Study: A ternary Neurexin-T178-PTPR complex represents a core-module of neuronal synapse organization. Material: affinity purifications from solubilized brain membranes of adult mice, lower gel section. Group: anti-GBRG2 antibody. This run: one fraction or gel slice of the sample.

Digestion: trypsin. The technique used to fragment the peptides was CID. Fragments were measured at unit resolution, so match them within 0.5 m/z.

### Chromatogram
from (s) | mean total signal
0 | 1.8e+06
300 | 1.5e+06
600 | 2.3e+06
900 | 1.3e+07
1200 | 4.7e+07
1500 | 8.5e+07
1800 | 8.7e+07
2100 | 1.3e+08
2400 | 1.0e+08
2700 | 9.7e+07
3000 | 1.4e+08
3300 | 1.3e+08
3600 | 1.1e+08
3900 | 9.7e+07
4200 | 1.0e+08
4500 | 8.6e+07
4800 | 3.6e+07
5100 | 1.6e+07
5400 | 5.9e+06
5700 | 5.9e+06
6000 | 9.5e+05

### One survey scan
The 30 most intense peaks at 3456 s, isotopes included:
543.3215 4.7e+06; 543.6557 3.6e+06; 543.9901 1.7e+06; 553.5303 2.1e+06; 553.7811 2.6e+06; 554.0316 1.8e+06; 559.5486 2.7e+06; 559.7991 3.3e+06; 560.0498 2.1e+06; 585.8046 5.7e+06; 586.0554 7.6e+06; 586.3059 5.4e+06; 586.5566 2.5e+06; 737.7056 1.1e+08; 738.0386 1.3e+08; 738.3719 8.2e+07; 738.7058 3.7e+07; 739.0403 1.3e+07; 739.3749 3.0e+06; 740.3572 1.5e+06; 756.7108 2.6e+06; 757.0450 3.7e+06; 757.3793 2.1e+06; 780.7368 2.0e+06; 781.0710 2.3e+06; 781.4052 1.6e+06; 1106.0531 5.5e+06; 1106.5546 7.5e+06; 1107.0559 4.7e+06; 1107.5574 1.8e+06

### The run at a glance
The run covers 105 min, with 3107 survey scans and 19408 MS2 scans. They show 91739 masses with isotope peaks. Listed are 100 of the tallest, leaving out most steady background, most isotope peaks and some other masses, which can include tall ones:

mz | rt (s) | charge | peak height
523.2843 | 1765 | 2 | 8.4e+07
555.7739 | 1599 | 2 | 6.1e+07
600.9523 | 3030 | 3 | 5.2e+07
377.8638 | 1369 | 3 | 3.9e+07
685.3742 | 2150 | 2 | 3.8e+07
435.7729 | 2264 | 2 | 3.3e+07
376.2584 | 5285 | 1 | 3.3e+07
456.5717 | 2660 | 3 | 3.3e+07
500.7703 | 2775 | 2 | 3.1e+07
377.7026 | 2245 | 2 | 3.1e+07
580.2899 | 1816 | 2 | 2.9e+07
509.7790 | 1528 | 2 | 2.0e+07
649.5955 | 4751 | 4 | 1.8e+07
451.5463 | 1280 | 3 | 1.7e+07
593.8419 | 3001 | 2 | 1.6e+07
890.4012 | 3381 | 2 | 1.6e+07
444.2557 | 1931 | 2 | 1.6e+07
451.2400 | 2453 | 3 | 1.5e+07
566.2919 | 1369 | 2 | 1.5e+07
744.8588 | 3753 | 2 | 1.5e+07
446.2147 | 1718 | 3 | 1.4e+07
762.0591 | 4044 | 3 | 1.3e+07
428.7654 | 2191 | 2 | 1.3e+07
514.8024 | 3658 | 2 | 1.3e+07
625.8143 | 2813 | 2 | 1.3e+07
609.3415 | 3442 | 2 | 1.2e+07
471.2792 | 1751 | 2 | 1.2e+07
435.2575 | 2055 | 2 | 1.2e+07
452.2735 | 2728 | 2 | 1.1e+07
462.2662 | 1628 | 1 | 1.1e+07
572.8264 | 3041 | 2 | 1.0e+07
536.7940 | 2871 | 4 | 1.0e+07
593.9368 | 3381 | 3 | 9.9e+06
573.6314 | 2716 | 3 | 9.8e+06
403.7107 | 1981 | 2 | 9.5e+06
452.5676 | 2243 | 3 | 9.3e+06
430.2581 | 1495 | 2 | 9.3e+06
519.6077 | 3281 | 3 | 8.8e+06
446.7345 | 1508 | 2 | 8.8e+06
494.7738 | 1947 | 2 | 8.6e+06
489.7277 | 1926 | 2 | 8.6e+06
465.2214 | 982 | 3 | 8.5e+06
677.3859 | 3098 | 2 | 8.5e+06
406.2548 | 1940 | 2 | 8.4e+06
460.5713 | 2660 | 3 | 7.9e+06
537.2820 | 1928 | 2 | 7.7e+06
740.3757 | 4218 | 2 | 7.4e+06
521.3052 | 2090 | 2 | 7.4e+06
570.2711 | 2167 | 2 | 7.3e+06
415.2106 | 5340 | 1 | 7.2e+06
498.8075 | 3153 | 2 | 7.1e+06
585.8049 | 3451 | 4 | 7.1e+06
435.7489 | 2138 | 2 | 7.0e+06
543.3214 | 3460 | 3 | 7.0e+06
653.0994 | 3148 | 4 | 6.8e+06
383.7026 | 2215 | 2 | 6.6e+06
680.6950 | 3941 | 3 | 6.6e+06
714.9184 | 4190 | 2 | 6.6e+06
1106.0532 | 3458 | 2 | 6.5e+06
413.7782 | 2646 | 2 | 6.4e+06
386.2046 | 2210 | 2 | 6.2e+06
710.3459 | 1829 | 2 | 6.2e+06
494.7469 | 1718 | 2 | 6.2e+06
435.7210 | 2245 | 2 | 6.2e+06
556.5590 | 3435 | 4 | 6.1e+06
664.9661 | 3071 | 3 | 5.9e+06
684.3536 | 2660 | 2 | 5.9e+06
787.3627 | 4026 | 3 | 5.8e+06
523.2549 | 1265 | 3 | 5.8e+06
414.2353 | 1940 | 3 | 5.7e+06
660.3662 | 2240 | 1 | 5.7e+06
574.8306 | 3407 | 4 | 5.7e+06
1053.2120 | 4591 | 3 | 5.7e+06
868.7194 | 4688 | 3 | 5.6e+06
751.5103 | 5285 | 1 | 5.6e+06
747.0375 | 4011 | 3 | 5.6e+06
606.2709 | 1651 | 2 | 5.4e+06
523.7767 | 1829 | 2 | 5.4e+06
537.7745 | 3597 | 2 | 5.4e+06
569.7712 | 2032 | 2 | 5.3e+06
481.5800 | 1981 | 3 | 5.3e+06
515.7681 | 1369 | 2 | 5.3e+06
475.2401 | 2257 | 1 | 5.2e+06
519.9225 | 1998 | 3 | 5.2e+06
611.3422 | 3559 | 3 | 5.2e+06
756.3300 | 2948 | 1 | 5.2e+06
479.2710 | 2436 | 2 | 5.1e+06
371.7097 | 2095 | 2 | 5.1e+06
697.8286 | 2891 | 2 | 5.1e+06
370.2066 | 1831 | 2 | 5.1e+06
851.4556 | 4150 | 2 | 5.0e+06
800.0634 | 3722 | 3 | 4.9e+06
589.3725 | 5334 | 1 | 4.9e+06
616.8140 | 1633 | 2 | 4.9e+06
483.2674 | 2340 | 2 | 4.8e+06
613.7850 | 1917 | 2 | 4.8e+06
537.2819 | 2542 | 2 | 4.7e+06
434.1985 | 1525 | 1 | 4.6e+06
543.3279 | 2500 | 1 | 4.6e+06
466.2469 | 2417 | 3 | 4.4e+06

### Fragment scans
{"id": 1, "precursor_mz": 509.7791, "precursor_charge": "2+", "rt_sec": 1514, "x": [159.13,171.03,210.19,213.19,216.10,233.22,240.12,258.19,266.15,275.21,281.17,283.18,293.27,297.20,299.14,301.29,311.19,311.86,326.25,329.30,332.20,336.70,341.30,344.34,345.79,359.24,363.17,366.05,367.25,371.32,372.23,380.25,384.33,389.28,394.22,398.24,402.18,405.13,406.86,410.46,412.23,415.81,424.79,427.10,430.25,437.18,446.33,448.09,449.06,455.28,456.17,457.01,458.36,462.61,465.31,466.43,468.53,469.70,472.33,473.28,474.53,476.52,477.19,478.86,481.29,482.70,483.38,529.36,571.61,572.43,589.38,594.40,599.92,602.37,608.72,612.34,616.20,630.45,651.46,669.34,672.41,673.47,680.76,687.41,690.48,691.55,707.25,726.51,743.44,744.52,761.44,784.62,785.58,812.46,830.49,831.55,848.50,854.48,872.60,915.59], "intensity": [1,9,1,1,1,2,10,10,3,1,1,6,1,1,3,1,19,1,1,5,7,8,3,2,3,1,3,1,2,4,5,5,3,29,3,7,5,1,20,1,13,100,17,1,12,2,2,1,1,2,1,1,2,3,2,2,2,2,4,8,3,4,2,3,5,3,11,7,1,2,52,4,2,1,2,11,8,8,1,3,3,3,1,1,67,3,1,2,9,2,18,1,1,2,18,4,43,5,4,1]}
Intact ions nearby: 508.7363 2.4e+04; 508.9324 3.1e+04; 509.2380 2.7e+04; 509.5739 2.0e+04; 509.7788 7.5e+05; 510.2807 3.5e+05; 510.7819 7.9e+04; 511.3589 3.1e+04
Putative IDs:
1. GLSATVTGGQK [99%]
Source protein: Myelin proteolipid protein (Plp1, P60202)
Annotation:
ion	m/z
y3	332.20
y4	389.28
y6	589.38
y7	690.48
y7^2	345.79
y8	761.44
y9	848.50
y9^2	424.79
y10^2	481.29
b2	171.03
b3	258.19
b4	329.30
b5	430.25
b6	529.36
b7	630.45
b10	872.60
y4-H2O	371.32
y5-NH3	473.28
y7-H2O	672.41
y7-H2O^2	336.70
y8-H2O	743.44
y9-H2O	830.49
y9-H2O^2	415.81
b3-H2O	240.12
b4-H2O	311.19
b5-H2O	412.23
b7-H2O	612.34
b8-H2O	669.34
b10-H2O	854.48
y7 iso1	691.55

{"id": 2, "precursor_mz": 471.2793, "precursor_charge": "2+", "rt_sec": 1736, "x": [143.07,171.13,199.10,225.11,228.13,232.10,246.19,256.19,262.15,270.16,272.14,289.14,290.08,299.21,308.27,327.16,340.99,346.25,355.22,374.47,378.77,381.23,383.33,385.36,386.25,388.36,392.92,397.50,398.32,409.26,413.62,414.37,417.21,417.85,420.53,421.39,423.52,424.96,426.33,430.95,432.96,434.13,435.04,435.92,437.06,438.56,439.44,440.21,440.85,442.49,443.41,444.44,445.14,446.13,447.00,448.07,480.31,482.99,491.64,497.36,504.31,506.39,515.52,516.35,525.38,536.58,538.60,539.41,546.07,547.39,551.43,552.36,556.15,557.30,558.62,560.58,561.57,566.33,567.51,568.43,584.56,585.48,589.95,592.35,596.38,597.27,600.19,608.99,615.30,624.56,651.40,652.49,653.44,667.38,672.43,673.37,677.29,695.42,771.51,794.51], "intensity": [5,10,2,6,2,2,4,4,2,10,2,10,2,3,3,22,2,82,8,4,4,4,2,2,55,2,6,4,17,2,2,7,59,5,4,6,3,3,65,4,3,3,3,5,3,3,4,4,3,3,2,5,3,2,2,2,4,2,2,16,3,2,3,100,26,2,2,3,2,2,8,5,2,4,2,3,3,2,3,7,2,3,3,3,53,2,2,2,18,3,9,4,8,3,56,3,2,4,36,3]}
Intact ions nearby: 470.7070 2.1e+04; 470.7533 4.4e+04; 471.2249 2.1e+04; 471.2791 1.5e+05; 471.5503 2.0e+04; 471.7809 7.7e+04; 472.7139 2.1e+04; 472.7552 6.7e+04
Putative IDs:
1. AVVGVVAGGGR [99%]
Source protein: Large ribosomal subunit protein uL2 (Rpl8, P62918)
Annotation:
ion	m/z
y2	232.10
y3	289.14
y4	346.25
y5	417.21
y6	516.35
y7	615.30
y8	672.43
y9	771.51
y9^2	386.25
b2	171.13
b3	270.16
b4	327.16
b5	426.33
b6	525.38
b7	596.38
b8	653.44
y3-NH3	272.14
a4	299.21
a5	398.32
a6	497.36
b7 iso1	597.27
y8 iso1	673.37

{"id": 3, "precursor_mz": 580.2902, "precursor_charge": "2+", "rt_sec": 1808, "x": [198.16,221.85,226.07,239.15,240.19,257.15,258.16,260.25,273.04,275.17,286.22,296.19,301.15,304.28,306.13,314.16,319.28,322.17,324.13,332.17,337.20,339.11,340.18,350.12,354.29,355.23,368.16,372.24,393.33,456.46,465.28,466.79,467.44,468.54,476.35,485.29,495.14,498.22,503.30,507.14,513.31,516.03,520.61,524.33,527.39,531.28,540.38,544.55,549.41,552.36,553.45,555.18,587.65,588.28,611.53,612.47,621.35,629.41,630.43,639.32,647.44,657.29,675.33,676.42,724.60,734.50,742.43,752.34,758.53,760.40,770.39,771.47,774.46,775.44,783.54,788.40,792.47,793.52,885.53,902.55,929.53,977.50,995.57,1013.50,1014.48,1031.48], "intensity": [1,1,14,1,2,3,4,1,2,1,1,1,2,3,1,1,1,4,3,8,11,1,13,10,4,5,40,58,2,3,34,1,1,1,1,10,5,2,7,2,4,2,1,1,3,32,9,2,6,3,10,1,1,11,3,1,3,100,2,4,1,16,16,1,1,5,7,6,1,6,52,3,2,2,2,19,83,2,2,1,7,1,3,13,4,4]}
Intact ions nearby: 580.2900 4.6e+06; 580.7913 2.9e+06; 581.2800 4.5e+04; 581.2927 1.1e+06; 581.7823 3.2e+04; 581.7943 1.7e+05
Putative IDs:
1. (+27.99)-TTHYGSLPQK [85%]
Source protein: Isoform 4 of Myelin basic protein (Mbp, P04370-4) (or a close relative)
Annotation:
ion	m/z
y3	372.24
y4	485.29
y6	629.41
y7	792.47
y8	929.53
y8^2	465.28
b3	368.16
b4	531.28
b5	588.28
b6	675.33
b7	788.40
b9	1013.50
y2-H2O	257.15
y2-NH3	258.16
y3-H2O	354.29
y3-NH3	355.23
y6-H2O	611.53
y7-H2O	774.46
b3-H2O	350.12
b4-H2O	513.31
b6-H2O	657.29
b7-H2O	770.39
b9-H2O	995.57
a3	340.18
a4	503.30
a7	760.40
y6 iso1	630.43
b6 iso1	676.42
b7-H2O iso1	771.47
y7 iso1	793.52
b9 iso1	1014.48

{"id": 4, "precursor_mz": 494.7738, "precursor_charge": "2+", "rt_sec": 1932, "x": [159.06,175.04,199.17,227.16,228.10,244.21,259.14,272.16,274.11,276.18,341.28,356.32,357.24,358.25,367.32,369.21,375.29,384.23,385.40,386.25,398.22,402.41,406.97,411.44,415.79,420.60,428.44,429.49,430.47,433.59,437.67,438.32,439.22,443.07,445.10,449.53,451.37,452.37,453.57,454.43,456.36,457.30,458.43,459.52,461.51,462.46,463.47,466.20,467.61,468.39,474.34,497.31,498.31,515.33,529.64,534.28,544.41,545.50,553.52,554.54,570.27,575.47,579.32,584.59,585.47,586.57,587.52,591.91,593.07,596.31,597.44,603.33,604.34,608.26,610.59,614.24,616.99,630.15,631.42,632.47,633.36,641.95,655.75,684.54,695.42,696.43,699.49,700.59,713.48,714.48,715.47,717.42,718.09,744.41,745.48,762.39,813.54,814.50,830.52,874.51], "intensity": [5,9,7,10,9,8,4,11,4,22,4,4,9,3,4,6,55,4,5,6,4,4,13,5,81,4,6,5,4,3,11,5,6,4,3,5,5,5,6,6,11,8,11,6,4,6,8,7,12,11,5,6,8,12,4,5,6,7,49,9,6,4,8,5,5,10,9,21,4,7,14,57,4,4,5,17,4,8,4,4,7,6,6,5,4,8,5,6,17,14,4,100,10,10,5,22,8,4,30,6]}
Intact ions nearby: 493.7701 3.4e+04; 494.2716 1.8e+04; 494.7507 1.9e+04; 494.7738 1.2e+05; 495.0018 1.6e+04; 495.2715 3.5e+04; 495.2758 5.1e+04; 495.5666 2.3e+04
Putative IDs:
1. SAINEVVTR [99%]
Source protein: Large ribosomal subunit protein eL31 (Rpl31, P62900)
Annotation:
ion	m/z
y1	175.04
y2	276.18
y3	375.29
y4	474.34
y5	603.33
y6	717.42
y7	830.52
y7^2	415.79
b2	159.06
b3	272.16
b4	386.25
b5	515.33
b6	614.24
b7	713.48
y2-NH3	259.14
y3-H2O	357.24
y4-H2O	456.36
b4-NH3	369.21
b5-H2O	497.31
b5-NH3	498.31
b6-H2O	596.31
b7-H2O	695.42
b7-NH3	696.43
a3	244.21
y5 iso1	604.34

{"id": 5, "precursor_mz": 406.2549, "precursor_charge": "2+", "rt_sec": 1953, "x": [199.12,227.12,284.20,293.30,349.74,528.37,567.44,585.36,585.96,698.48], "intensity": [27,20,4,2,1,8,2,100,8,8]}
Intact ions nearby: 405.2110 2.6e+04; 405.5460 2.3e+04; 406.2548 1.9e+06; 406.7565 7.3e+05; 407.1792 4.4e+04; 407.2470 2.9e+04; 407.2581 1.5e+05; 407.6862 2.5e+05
Putative IDs:
1. ILGPGLNK [90%]
Source protein: Large ribosomal subunit protein uL1 (Rpl10a, P53026)
Annotation:
ion	m/z
y5	528.37
y6	585.36
y7	698.48
b2	227.12
b3	284.20
a2	199.12

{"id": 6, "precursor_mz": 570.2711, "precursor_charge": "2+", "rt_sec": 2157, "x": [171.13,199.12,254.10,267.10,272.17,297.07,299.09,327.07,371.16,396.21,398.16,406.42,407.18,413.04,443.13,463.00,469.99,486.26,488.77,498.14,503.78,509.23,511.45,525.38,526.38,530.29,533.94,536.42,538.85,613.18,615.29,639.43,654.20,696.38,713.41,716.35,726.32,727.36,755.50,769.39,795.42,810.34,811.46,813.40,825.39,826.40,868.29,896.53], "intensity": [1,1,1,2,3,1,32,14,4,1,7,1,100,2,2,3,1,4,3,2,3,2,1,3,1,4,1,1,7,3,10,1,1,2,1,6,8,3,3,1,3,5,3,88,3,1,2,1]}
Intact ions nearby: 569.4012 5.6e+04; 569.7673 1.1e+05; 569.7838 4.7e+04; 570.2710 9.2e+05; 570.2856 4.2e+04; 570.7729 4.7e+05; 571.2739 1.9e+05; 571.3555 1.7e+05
Putative IDs:
1. YYPTEDVPR [99%]
Source protein: Large ribosomal subunit protein eL6 (Rpl6, P47911)
Annotation:
ion	m/z
y2	272.17
y3	371.16
y4	486.26
y5	615.29
y6	716.35
y7	813.40
y7^2	407.18
y8^2	488.77
b2	327.07
b7	868.29
y7-H2O	795.42
y7-H2O^2	398.16
a2	299.09

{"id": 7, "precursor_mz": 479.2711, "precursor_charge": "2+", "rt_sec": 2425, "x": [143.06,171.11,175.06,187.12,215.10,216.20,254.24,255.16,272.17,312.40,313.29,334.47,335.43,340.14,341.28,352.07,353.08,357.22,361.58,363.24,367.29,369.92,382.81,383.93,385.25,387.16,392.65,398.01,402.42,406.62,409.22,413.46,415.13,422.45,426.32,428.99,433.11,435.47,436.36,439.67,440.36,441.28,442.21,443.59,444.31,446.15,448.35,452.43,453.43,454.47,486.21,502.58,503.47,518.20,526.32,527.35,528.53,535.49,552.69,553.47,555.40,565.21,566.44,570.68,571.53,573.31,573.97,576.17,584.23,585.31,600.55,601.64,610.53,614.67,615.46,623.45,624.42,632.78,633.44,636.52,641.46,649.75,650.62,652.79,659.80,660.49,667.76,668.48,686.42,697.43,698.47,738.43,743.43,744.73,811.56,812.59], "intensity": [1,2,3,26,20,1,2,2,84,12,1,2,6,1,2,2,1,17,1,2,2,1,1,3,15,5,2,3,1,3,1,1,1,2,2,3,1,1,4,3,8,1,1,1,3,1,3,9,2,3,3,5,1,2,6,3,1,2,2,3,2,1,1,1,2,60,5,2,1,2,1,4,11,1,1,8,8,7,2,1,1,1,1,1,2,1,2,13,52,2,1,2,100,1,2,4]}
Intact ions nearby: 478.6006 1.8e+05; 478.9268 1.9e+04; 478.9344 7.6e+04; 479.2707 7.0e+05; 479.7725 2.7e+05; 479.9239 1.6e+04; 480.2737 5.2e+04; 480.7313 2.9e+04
Putative IDs:
1. TIGISVDPR [99%]
Source protein: Large ribosomal subunit protein eL13 (Rpl13, P47963)
Annotation:
ion	m/z
y1	175.06
y3	387.16
y4	486.21
y5	573.31
y6	686.42
y7	743.43
b2	215.10
b4	385.25
a2	187.12
a4	357.22
a5	444.31
y2 or b3	272.17
b7-H2O or y6-H2O	668.48

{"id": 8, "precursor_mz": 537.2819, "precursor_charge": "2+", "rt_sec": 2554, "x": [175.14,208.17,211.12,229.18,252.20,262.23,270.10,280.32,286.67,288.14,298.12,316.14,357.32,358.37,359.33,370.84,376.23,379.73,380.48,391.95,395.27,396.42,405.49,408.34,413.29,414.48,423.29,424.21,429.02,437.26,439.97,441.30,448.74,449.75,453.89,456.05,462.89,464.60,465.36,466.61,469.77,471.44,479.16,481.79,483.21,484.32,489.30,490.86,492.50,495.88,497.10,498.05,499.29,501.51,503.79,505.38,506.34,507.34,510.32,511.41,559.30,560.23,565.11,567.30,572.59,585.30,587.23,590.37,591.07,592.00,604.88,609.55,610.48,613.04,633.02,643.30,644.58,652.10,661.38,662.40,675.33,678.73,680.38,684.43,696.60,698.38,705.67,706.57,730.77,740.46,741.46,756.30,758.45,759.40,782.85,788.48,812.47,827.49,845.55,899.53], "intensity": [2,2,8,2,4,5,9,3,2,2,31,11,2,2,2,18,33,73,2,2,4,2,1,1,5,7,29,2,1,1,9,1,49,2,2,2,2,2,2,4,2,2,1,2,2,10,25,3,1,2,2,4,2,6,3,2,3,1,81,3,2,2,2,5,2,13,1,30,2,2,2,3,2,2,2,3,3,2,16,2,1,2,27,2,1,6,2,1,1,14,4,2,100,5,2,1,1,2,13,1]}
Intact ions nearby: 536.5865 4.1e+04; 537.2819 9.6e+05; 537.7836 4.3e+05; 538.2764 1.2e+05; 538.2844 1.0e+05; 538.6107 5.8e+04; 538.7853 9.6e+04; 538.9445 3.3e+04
Putative IDs:
1. (+27.99)-LSSPATLNSR [90%]
Source protein: Trypsin (P00761, Sus scrofa), a common contaminant
Annotation:
ion	m/z
y2	262.23
y3	376.23
y4	489.30
y5	590.37
y6	661.38
y7	758.45
y7^2	379.73
y8	845.55
y8^2	423.29
b2	229.18
b3	316.14
b4	413.29
b5	484.32
b6	585.30
b7	698.38
y6-H2O	643.30
y7-H2O	740.46
y7-H2O^2	370.84
y8-H2O	827.49
b2-H2O	211.12
b3-H2O	298.12
b4-H2O	395.27
b6-H2O	567.30
b7-H2O	680.38
y6 iso1	662.40
y7 iso1	759.40

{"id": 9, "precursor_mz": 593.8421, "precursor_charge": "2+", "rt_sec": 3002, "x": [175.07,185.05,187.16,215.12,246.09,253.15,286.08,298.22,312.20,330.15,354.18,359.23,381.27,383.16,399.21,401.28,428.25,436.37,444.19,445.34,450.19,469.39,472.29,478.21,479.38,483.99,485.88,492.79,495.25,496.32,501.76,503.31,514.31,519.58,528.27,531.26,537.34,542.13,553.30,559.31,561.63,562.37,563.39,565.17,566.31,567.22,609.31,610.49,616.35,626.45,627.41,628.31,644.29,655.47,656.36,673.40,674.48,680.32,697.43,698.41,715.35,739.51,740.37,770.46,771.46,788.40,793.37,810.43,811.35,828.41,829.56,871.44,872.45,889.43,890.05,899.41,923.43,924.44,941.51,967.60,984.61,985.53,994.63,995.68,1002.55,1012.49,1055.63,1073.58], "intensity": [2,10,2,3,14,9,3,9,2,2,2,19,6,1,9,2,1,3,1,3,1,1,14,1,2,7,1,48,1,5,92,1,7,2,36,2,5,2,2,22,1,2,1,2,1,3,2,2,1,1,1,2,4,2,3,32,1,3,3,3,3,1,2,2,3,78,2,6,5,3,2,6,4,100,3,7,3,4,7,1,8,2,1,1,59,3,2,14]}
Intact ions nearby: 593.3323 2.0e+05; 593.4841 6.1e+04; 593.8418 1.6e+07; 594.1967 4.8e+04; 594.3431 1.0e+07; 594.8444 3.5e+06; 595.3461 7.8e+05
Putative IDs:
1. IALTDNSLIAR [99%]
Source protein: Large ribosomal subunit protein uL30 (Rpl7, P14148)
Annotation:
ion	m/z
y1	175.07
y2	246.09
y3	359.23
y4	472.29
y5	559.31
y6	673.40
y7	788.40
y8	889.43
y8^2	445.34
y9	1002.55
y9^2	501.76
y10	1073.58
y10^2	537.34
b2	185.05
b3	298.22
b4	399.21
b5	514.31
b6	628.31
b7	715.35
b8	828.41
b9	941.51
b10	1012.49
y6-NH3	656.36
y7-H2O	770.46
y7-NH3	771.46
y8-H2O	871.44
y9-H2O^2	492.79
y10-H2O^2	528.27
b4-H2O	381.27
b5-H2O	496.32
b7-H2O	697.43
b7-NH3	698.41
b8-H2O	810.43
b9-H2O	923.43
b9-NH3	924.44
y9-H2O or a10	984.61
y6 iso1	674.48

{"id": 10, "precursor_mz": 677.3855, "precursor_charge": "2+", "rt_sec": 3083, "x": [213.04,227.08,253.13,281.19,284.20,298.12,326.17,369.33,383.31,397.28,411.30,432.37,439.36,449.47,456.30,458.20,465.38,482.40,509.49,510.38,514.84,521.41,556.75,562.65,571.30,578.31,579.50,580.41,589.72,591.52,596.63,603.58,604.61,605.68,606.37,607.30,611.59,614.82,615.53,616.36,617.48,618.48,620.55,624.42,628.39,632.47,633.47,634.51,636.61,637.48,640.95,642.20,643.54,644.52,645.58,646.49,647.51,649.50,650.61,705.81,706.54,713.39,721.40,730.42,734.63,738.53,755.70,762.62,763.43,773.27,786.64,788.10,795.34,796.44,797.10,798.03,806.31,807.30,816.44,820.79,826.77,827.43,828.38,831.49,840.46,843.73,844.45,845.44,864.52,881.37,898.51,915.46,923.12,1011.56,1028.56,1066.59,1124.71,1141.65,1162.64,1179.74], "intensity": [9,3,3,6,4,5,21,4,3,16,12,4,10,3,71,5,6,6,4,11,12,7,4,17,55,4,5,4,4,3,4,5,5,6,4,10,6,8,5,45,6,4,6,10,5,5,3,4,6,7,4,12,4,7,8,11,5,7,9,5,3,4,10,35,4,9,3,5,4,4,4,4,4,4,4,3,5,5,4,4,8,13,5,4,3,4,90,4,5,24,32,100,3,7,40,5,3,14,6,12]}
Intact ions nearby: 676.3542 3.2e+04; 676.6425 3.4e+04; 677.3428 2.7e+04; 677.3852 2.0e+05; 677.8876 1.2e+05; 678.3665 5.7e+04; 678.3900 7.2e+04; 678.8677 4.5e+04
Putative IDs:
1. LVILANNC(+57.02)PALR [99%]
Source protein: Large ribosomal subunit protein eL30 (Rpl30, P62889)
Annotation:
ion	m/z
y4	456.30
y5	616.36
y6	730.42
y7	844.45
y8	915.46
y9	1028.56
y9^2	514.84
y10	1141.65
y10^2	571.30
b2	213.04
b3	326.17
b4	439.36
b5	510.38
b6	624.42
b7	738.53
b8	898.51
b10	1066.59
b11	1179.74
y6-NH3	713.39
y7-NH3	827.43
y9-NH3	1011.56
b6-H2O	606.37
b7-NH3	721.40
b11-NH3	1162.64
a4	411.30
a5	482.40
y5 iso1	617.48
y7-NH3 iso1	828.38
y7 iso1	845.44

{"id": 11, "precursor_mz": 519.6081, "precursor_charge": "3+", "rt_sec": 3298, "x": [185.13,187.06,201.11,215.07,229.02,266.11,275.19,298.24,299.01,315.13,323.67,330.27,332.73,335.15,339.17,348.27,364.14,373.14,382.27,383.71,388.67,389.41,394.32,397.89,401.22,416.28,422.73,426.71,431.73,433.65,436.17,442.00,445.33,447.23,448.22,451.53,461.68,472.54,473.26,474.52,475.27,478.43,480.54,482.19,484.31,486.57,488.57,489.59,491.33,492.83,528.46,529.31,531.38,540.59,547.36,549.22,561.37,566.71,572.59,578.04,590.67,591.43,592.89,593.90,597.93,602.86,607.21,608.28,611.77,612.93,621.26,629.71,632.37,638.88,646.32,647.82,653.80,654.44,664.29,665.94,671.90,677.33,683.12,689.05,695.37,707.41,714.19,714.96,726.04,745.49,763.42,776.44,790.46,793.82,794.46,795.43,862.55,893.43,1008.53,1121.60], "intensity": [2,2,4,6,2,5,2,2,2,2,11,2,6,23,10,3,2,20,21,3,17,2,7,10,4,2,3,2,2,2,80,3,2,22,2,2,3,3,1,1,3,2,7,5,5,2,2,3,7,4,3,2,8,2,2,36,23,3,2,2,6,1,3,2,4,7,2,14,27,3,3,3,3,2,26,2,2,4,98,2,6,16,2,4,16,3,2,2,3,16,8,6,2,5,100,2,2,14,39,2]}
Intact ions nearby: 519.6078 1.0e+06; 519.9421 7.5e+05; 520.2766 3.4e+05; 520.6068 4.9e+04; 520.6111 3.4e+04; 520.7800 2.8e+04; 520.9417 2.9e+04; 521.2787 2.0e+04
Putative IDs:
1. VPTPNVSVVDLTC(+57.02)R [99%]
Source protein: Glyceraldehyde-3-phosphate dehydrogenase (Gapdh, P16858) (or a close relative)
Annotation:
ion	m/z
y2	335.15
y3	436.17
y4	549.22
y5	664.29
y6	763.42
y6^2	382.27
y7^2	431.73
y8^2	475.27
b6	608.28
b7	695.37
b8	794.46
b8^2	397.89
b9	893.43
b9^2	447.23
b10	1008.53
b11	1121.60
b11^2	561.37
b12^2	611.77
y5-H2O	646.32
b7-H2O	677.33
b7-H2O^2	339.17
b8-H2O	776.44
b8-H2O^2	388.67
b8 iso1	795.43

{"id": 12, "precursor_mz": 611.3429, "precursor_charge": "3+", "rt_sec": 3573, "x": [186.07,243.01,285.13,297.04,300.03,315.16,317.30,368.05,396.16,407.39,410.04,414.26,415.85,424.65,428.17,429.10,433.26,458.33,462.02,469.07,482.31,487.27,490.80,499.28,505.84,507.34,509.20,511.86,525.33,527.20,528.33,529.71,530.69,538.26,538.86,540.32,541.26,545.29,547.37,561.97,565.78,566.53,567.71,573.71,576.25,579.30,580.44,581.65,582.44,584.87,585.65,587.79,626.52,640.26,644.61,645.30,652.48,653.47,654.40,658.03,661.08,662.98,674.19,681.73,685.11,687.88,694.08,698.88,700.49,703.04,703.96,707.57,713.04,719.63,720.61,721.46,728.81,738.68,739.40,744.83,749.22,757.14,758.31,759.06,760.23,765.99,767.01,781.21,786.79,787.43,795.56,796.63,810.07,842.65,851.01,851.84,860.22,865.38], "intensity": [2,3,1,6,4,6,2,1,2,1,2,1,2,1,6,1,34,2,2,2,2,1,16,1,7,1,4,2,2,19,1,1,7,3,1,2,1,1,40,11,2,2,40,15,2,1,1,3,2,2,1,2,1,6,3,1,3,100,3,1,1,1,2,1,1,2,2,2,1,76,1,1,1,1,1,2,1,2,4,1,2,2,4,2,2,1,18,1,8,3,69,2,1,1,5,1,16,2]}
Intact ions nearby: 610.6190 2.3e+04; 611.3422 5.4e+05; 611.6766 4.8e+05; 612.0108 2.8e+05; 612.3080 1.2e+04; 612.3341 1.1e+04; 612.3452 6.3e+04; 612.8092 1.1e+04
Putative IDs:
1. (+42.01)-AEGQVLVLDGRGHLLGR [99%]
Source protein: Large ribosomal subunit protein uL13 (Rpl13a, P19253)
Annotation:
ion	m/z
y6	652.48
y8^2	433.26
y9^2	490.80
y10^2	547.37
y12^2	653.47
y13^2	703.04
y14^2	767.01
y15^2	795.56
y16^2	860.22
y16^3	573.71
b2	243.01
b3	300.03
b4	428.17
b5	527.20
b6	640.26
b7	739.40
b5-H2O	509.20
b4 iso1	429.10
b5 iso1	528.33

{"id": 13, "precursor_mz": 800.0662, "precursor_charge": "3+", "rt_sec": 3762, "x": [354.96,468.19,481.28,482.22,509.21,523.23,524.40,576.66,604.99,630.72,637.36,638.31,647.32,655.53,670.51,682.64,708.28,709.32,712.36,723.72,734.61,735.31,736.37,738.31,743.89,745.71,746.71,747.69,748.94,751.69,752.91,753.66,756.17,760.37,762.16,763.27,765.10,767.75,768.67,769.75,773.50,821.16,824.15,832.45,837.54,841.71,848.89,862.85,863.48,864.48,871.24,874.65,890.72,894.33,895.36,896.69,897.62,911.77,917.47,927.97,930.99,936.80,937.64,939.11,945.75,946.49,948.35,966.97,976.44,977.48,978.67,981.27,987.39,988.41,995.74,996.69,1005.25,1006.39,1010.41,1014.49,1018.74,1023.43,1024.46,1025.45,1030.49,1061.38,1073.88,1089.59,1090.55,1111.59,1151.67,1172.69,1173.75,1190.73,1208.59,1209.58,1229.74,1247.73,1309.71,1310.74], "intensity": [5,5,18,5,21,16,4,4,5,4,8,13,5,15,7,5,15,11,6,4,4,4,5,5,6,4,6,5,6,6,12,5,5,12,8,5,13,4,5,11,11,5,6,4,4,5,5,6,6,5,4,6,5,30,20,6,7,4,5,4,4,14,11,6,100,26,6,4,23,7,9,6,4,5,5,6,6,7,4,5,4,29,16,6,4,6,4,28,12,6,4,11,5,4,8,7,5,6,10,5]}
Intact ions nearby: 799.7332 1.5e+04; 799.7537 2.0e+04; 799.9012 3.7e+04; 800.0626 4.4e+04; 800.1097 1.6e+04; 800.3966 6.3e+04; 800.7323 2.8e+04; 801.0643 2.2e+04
Putative IDs:
1. (-17.03)-QLFHPEQLITGKEDAANNYAR [99%]
Source protein: Tubulin alpha-1A chain (Tuba1a, P68369) (or a close relative)
Annotation:
ion	m/z
y4	523.23
y5	637.36
y6	708.28
y8	894.33
y9	1023.43
y11	1208.59
y12	1309.71
y12^2	655.53
y15^2	832.45
y17^2	945.75
b4	509.21
b6	735.31
b8	976.44
b9	1089.59
b13^2	752.91
y9-NH3	1006.39
y4 iso1	524.40
y8 iso1	895.36
b8 iso1	977.48
y9 iso1	1024.46
b9 iso1	1090.55
y11 iso1	1209.58
y12 iso1	1310.74

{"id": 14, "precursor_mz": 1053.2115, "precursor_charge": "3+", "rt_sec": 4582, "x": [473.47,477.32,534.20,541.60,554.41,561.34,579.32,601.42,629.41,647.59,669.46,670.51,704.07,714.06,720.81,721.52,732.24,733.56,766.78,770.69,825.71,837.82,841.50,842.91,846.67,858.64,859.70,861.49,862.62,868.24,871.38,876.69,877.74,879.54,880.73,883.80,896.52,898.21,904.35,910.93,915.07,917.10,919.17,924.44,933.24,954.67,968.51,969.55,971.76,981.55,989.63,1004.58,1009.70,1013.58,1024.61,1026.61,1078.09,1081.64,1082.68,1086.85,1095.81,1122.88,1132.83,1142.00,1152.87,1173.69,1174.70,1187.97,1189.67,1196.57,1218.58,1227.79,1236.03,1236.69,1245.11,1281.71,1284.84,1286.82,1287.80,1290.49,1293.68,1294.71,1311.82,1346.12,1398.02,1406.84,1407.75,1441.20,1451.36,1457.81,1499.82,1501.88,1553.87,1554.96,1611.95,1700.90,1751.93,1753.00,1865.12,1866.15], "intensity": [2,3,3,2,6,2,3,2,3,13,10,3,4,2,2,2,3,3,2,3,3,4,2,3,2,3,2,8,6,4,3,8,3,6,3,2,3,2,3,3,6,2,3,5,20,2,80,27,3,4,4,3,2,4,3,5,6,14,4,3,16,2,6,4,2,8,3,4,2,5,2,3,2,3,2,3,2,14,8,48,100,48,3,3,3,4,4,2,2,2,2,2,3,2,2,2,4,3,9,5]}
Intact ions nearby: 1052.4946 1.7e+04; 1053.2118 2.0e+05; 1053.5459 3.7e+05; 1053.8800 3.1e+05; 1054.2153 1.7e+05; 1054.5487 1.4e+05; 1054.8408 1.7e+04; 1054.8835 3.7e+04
Putative IDs:
1. YLSSQPSIQKPEVFFLPDLPTTPYFSR [99%]
Source protein: Aspartate beta-hydroxylase domain-containing protein 2 (Asphd2, Q80VP9)
Annotation:
ion	m/z
y5	669.46
y7	871.38
y8	968.51
y9	1081.64
y10	1196.57
y11	1293.68
y11^2	647.59
y12	1406.84
y13	1553.87
y14	1700.90
y17^2	1013.58
y22^2	1290.49
y24^2	1398.02
b5	579.32
b9	1004.58
b13	1457.81
b15	1751.93
b16	1865.12
b16^2	933.24
b19^2	1095.81
y4-H2O	554.41
b5-H2O	561.34
b15^2 or b8	876.69
y5 iso1	670.51
y8 iso1	969.55
y9 iso1	1082.68
y11 iso1	1294.71
y12 iso1	1407.75
y13 iso1	1554.96
b15 iso1	1753.00
b16 iso1	1866.15

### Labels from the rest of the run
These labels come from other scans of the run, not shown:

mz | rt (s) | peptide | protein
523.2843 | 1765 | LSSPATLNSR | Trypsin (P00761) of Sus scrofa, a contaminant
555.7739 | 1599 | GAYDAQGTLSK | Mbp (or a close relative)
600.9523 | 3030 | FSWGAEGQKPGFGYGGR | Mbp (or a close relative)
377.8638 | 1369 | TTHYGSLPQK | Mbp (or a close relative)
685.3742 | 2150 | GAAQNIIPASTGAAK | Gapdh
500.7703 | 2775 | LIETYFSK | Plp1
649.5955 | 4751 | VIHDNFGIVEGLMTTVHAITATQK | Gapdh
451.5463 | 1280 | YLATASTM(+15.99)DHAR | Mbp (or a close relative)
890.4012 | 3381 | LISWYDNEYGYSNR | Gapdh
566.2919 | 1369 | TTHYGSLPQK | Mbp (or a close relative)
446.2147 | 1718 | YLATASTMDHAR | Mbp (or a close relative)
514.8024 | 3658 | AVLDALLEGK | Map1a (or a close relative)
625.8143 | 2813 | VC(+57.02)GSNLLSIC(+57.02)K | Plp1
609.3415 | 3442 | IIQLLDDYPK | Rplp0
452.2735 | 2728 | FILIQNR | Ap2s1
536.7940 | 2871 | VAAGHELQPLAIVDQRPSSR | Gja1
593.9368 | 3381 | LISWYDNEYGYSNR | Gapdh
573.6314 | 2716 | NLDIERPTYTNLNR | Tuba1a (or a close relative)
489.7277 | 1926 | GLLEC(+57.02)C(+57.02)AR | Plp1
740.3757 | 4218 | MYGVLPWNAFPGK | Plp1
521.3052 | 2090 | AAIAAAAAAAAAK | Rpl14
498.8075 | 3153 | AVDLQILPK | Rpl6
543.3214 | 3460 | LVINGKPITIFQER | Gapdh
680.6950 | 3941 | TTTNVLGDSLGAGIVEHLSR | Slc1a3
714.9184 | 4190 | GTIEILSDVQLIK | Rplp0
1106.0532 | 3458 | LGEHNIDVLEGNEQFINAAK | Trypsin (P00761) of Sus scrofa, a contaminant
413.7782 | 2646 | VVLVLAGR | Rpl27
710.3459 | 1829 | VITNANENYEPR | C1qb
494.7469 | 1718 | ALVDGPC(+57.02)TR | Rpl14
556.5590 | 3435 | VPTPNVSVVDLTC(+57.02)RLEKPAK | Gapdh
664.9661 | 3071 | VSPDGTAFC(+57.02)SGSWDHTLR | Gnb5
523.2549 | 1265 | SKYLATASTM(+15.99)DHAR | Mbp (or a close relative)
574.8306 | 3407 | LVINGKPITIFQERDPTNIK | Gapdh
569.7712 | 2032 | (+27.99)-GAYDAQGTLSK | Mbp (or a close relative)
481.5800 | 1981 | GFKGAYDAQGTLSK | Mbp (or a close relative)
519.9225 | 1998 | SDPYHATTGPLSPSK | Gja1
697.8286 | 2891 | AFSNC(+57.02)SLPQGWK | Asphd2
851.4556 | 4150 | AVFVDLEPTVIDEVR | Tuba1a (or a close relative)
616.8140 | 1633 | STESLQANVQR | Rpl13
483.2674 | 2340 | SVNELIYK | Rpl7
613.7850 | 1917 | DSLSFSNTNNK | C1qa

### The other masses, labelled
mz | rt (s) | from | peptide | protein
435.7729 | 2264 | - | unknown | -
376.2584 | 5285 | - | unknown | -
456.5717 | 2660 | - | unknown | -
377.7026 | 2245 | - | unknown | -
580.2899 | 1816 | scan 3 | (+27.99)-TTHYGSLPQK | Mbp (or a close relative)
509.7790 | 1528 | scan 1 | GLSATVTGGQK | Plp1
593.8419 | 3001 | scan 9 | IALTDNSLIAR | Rpl7
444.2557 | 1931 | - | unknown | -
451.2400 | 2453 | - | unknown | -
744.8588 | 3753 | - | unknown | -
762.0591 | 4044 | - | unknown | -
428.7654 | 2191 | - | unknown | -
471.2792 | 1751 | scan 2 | AVVGVVAGGGR | Rpl8
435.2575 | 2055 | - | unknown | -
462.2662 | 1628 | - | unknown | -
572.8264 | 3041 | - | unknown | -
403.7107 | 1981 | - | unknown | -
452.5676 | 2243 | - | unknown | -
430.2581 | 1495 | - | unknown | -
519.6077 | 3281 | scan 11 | VPTPNVSVVDLTC(+57.02)R | Gapdh (or a close relative)
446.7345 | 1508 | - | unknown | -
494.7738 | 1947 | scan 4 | SAINEVVTR | Rpl31
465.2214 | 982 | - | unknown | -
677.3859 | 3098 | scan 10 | LVILANNC(+57.02)PALR | Rpl30
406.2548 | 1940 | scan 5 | ILGPGLNK | Rpl10a
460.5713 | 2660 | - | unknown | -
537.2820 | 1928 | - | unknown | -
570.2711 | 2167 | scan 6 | YYPTEDVPR | Rpl6
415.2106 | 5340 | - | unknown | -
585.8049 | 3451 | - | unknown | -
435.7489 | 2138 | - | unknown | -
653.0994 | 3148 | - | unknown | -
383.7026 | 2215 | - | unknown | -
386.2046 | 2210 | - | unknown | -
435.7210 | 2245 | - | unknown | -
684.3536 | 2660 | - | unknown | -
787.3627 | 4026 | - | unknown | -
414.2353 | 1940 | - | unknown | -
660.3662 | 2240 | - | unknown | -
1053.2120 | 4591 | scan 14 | YLSSQPSIQKPEVFFLPDLPTTPYFSR | Asphd2
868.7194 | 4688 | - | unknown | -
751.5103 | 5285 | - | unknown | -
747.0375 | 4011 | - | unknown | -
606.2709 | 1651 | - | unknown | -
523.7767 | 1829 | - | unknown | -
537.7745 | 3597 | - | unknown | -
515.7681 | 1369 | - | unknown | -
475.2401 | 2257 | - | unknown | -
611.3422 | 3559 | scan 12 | (+42.01)-AEGQVLVLDGRGHLLGR | Rpl13a
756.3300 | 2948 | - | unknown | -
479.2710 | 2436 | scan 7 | TIGISVDPR | Rpl13
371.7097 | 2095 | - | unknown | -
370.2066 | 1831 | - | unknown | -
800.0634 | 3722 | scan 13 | (-17.03)-QLFHPEQLITGKEDAANNYAR | Tuba1a (or a close relative)
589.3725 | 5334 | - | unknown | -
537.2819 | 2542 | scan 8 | (+27.99)-LSSPATLNSR | Trypsin (P00761) of Sus scrofa, a contaminant
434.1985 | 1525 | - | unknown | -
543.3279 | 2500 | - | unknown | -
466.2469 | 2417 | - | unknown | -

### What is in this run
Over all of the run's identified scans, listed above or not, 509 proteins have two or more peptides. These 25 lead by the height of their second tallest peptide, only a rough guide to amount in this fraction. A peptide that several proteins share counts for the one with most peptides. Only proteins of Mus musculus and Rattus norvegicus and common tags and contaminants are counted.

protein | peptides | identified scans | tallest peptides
Trypsin (P00761, Sus scrofa), a common contaminant | 12 | 147 | 1.1e+08 8.4e+07 5.6e+07
Isoform 4 of Myelin basic protein (Mbp, P04370-4) (or a close relative) | 26 | 322 | 7.9e+07 6.7e+07 6.1e+07
Myelin proteolipid protein (Plp1, P60202) | 12 | 39 | 3.1e+07 2.2e+07 2.0e+07
Glyceraldehyde-3-phosphate dehydrogenase (Gapdh, P16858) | 40 | 180 | 3.8e+07 1.9e+07 1.8e+07
Large ribosomal subunit protein uL10 (Rplp0, P14869) | 22 | 77 | 1.2e+07 1.2e+07 8.8e+06
Large ribosomal subunit protein eL6 (Rpl6, P47911) | 23 | 44 | 1.0e+07 7.3e+06 7.1e+06
Large ribosomal subunit protein eL27 (Rpl27, P61358) | 7 | 14 | 7.0e+06 6.4e+06 9.7e+05
Tubulin alpha-1A chain (Tuba1a, P68369) (or a close relative) | 24 | 156 | 9.8e+06 6.3e+06 5.0e+06
Complement C1q subcomponent subunit B (C1qb, P14106) | 9 | 19 | 7.5e+06 6.2e+06 5.9e+06
Large ribosomal subunit protein eL14 (Rpl14, Q9CR57) | 7 | 17 | 7.4e+06 6.2e+06 5.0e+06
Guanine nucleotide-binding protein subunit beta-5 (Gnb5, P62881) | 25 | 53 | 8.7e+06 5.9e+06 4.2e+06
Aspartate beta-hydroxylase domain-containing protein 2 (Asphd2, Q80VP9) | 16 | 50 | 6.7e+06 5.7e+06 5.1e+06
Gap junction alpha-1 protein (Gja1, P23242) | 28 | 97 | 1.0e+07 5.4e+06 5.2e+06
Eukaryotic translation initiation factor 3 subunit J-A (Eif3j1, Q3UGC7) (or a close relative) | 24 | 48 | 6.2e+06 5.4e+06 3.4e+06
Large ribosomal subunit protein uL30 (Rpl7, P14148) | 29 | 62 | 1.6e+07 5.3e+06 4.8e+06
Large ribosomal subunit protein eL13 (Rpl13, P47963) | 13 | 23 | 5.3e+06 5.1e+06 4.9e+06
Large ribosomal subunit protein uL13 (Rpl13a, P19253) | 11 | 17 | 5.2e+06 4.9e+06 3.1e+06
Microtubule-associated protein 1B (Map1b, P14873) | 18 | 27 | 5.5e+06 4.8e+06 1.6e+06
Large ribosomal subunit protein uL2 (Rpl8, P62918) | 18 | 28 | 1.2e+07 4.7e+06 4.1e+06
Heterogeneous nuclear ribonucleoproteins A2/B1 (Hnrnpa2b1, O88569) | 29 | 45 | 6.1e+06 4.2e+06 2.0e+06
Microtubule-associated protein 1A (Map1a, Q9QYR6) | 27 | 41 | 1.3e+07 4.2e+06 3.8e+06
Large ribosomal subunit protein uL1 (Rpl10a, P53026) | 15 | 32 | 8.4e+06 4.1e+06 3.5e+06
Large ribosomal subunit protein eL30 (Rpl30, P62889) | 10 | 27 | 8.5e+06 4.0e+06 2.0e+06
Large ribosomal subunit protein eL19 (Rpl19, P84099) | 11 | 17 | 4.8e+06 3.8e+06 1.6e+06
Large ribosomal subunit protein eL8 (Rpl7a, P12970) | 25 | 46 | 3.9e+06 3.7e+06 2.9e+06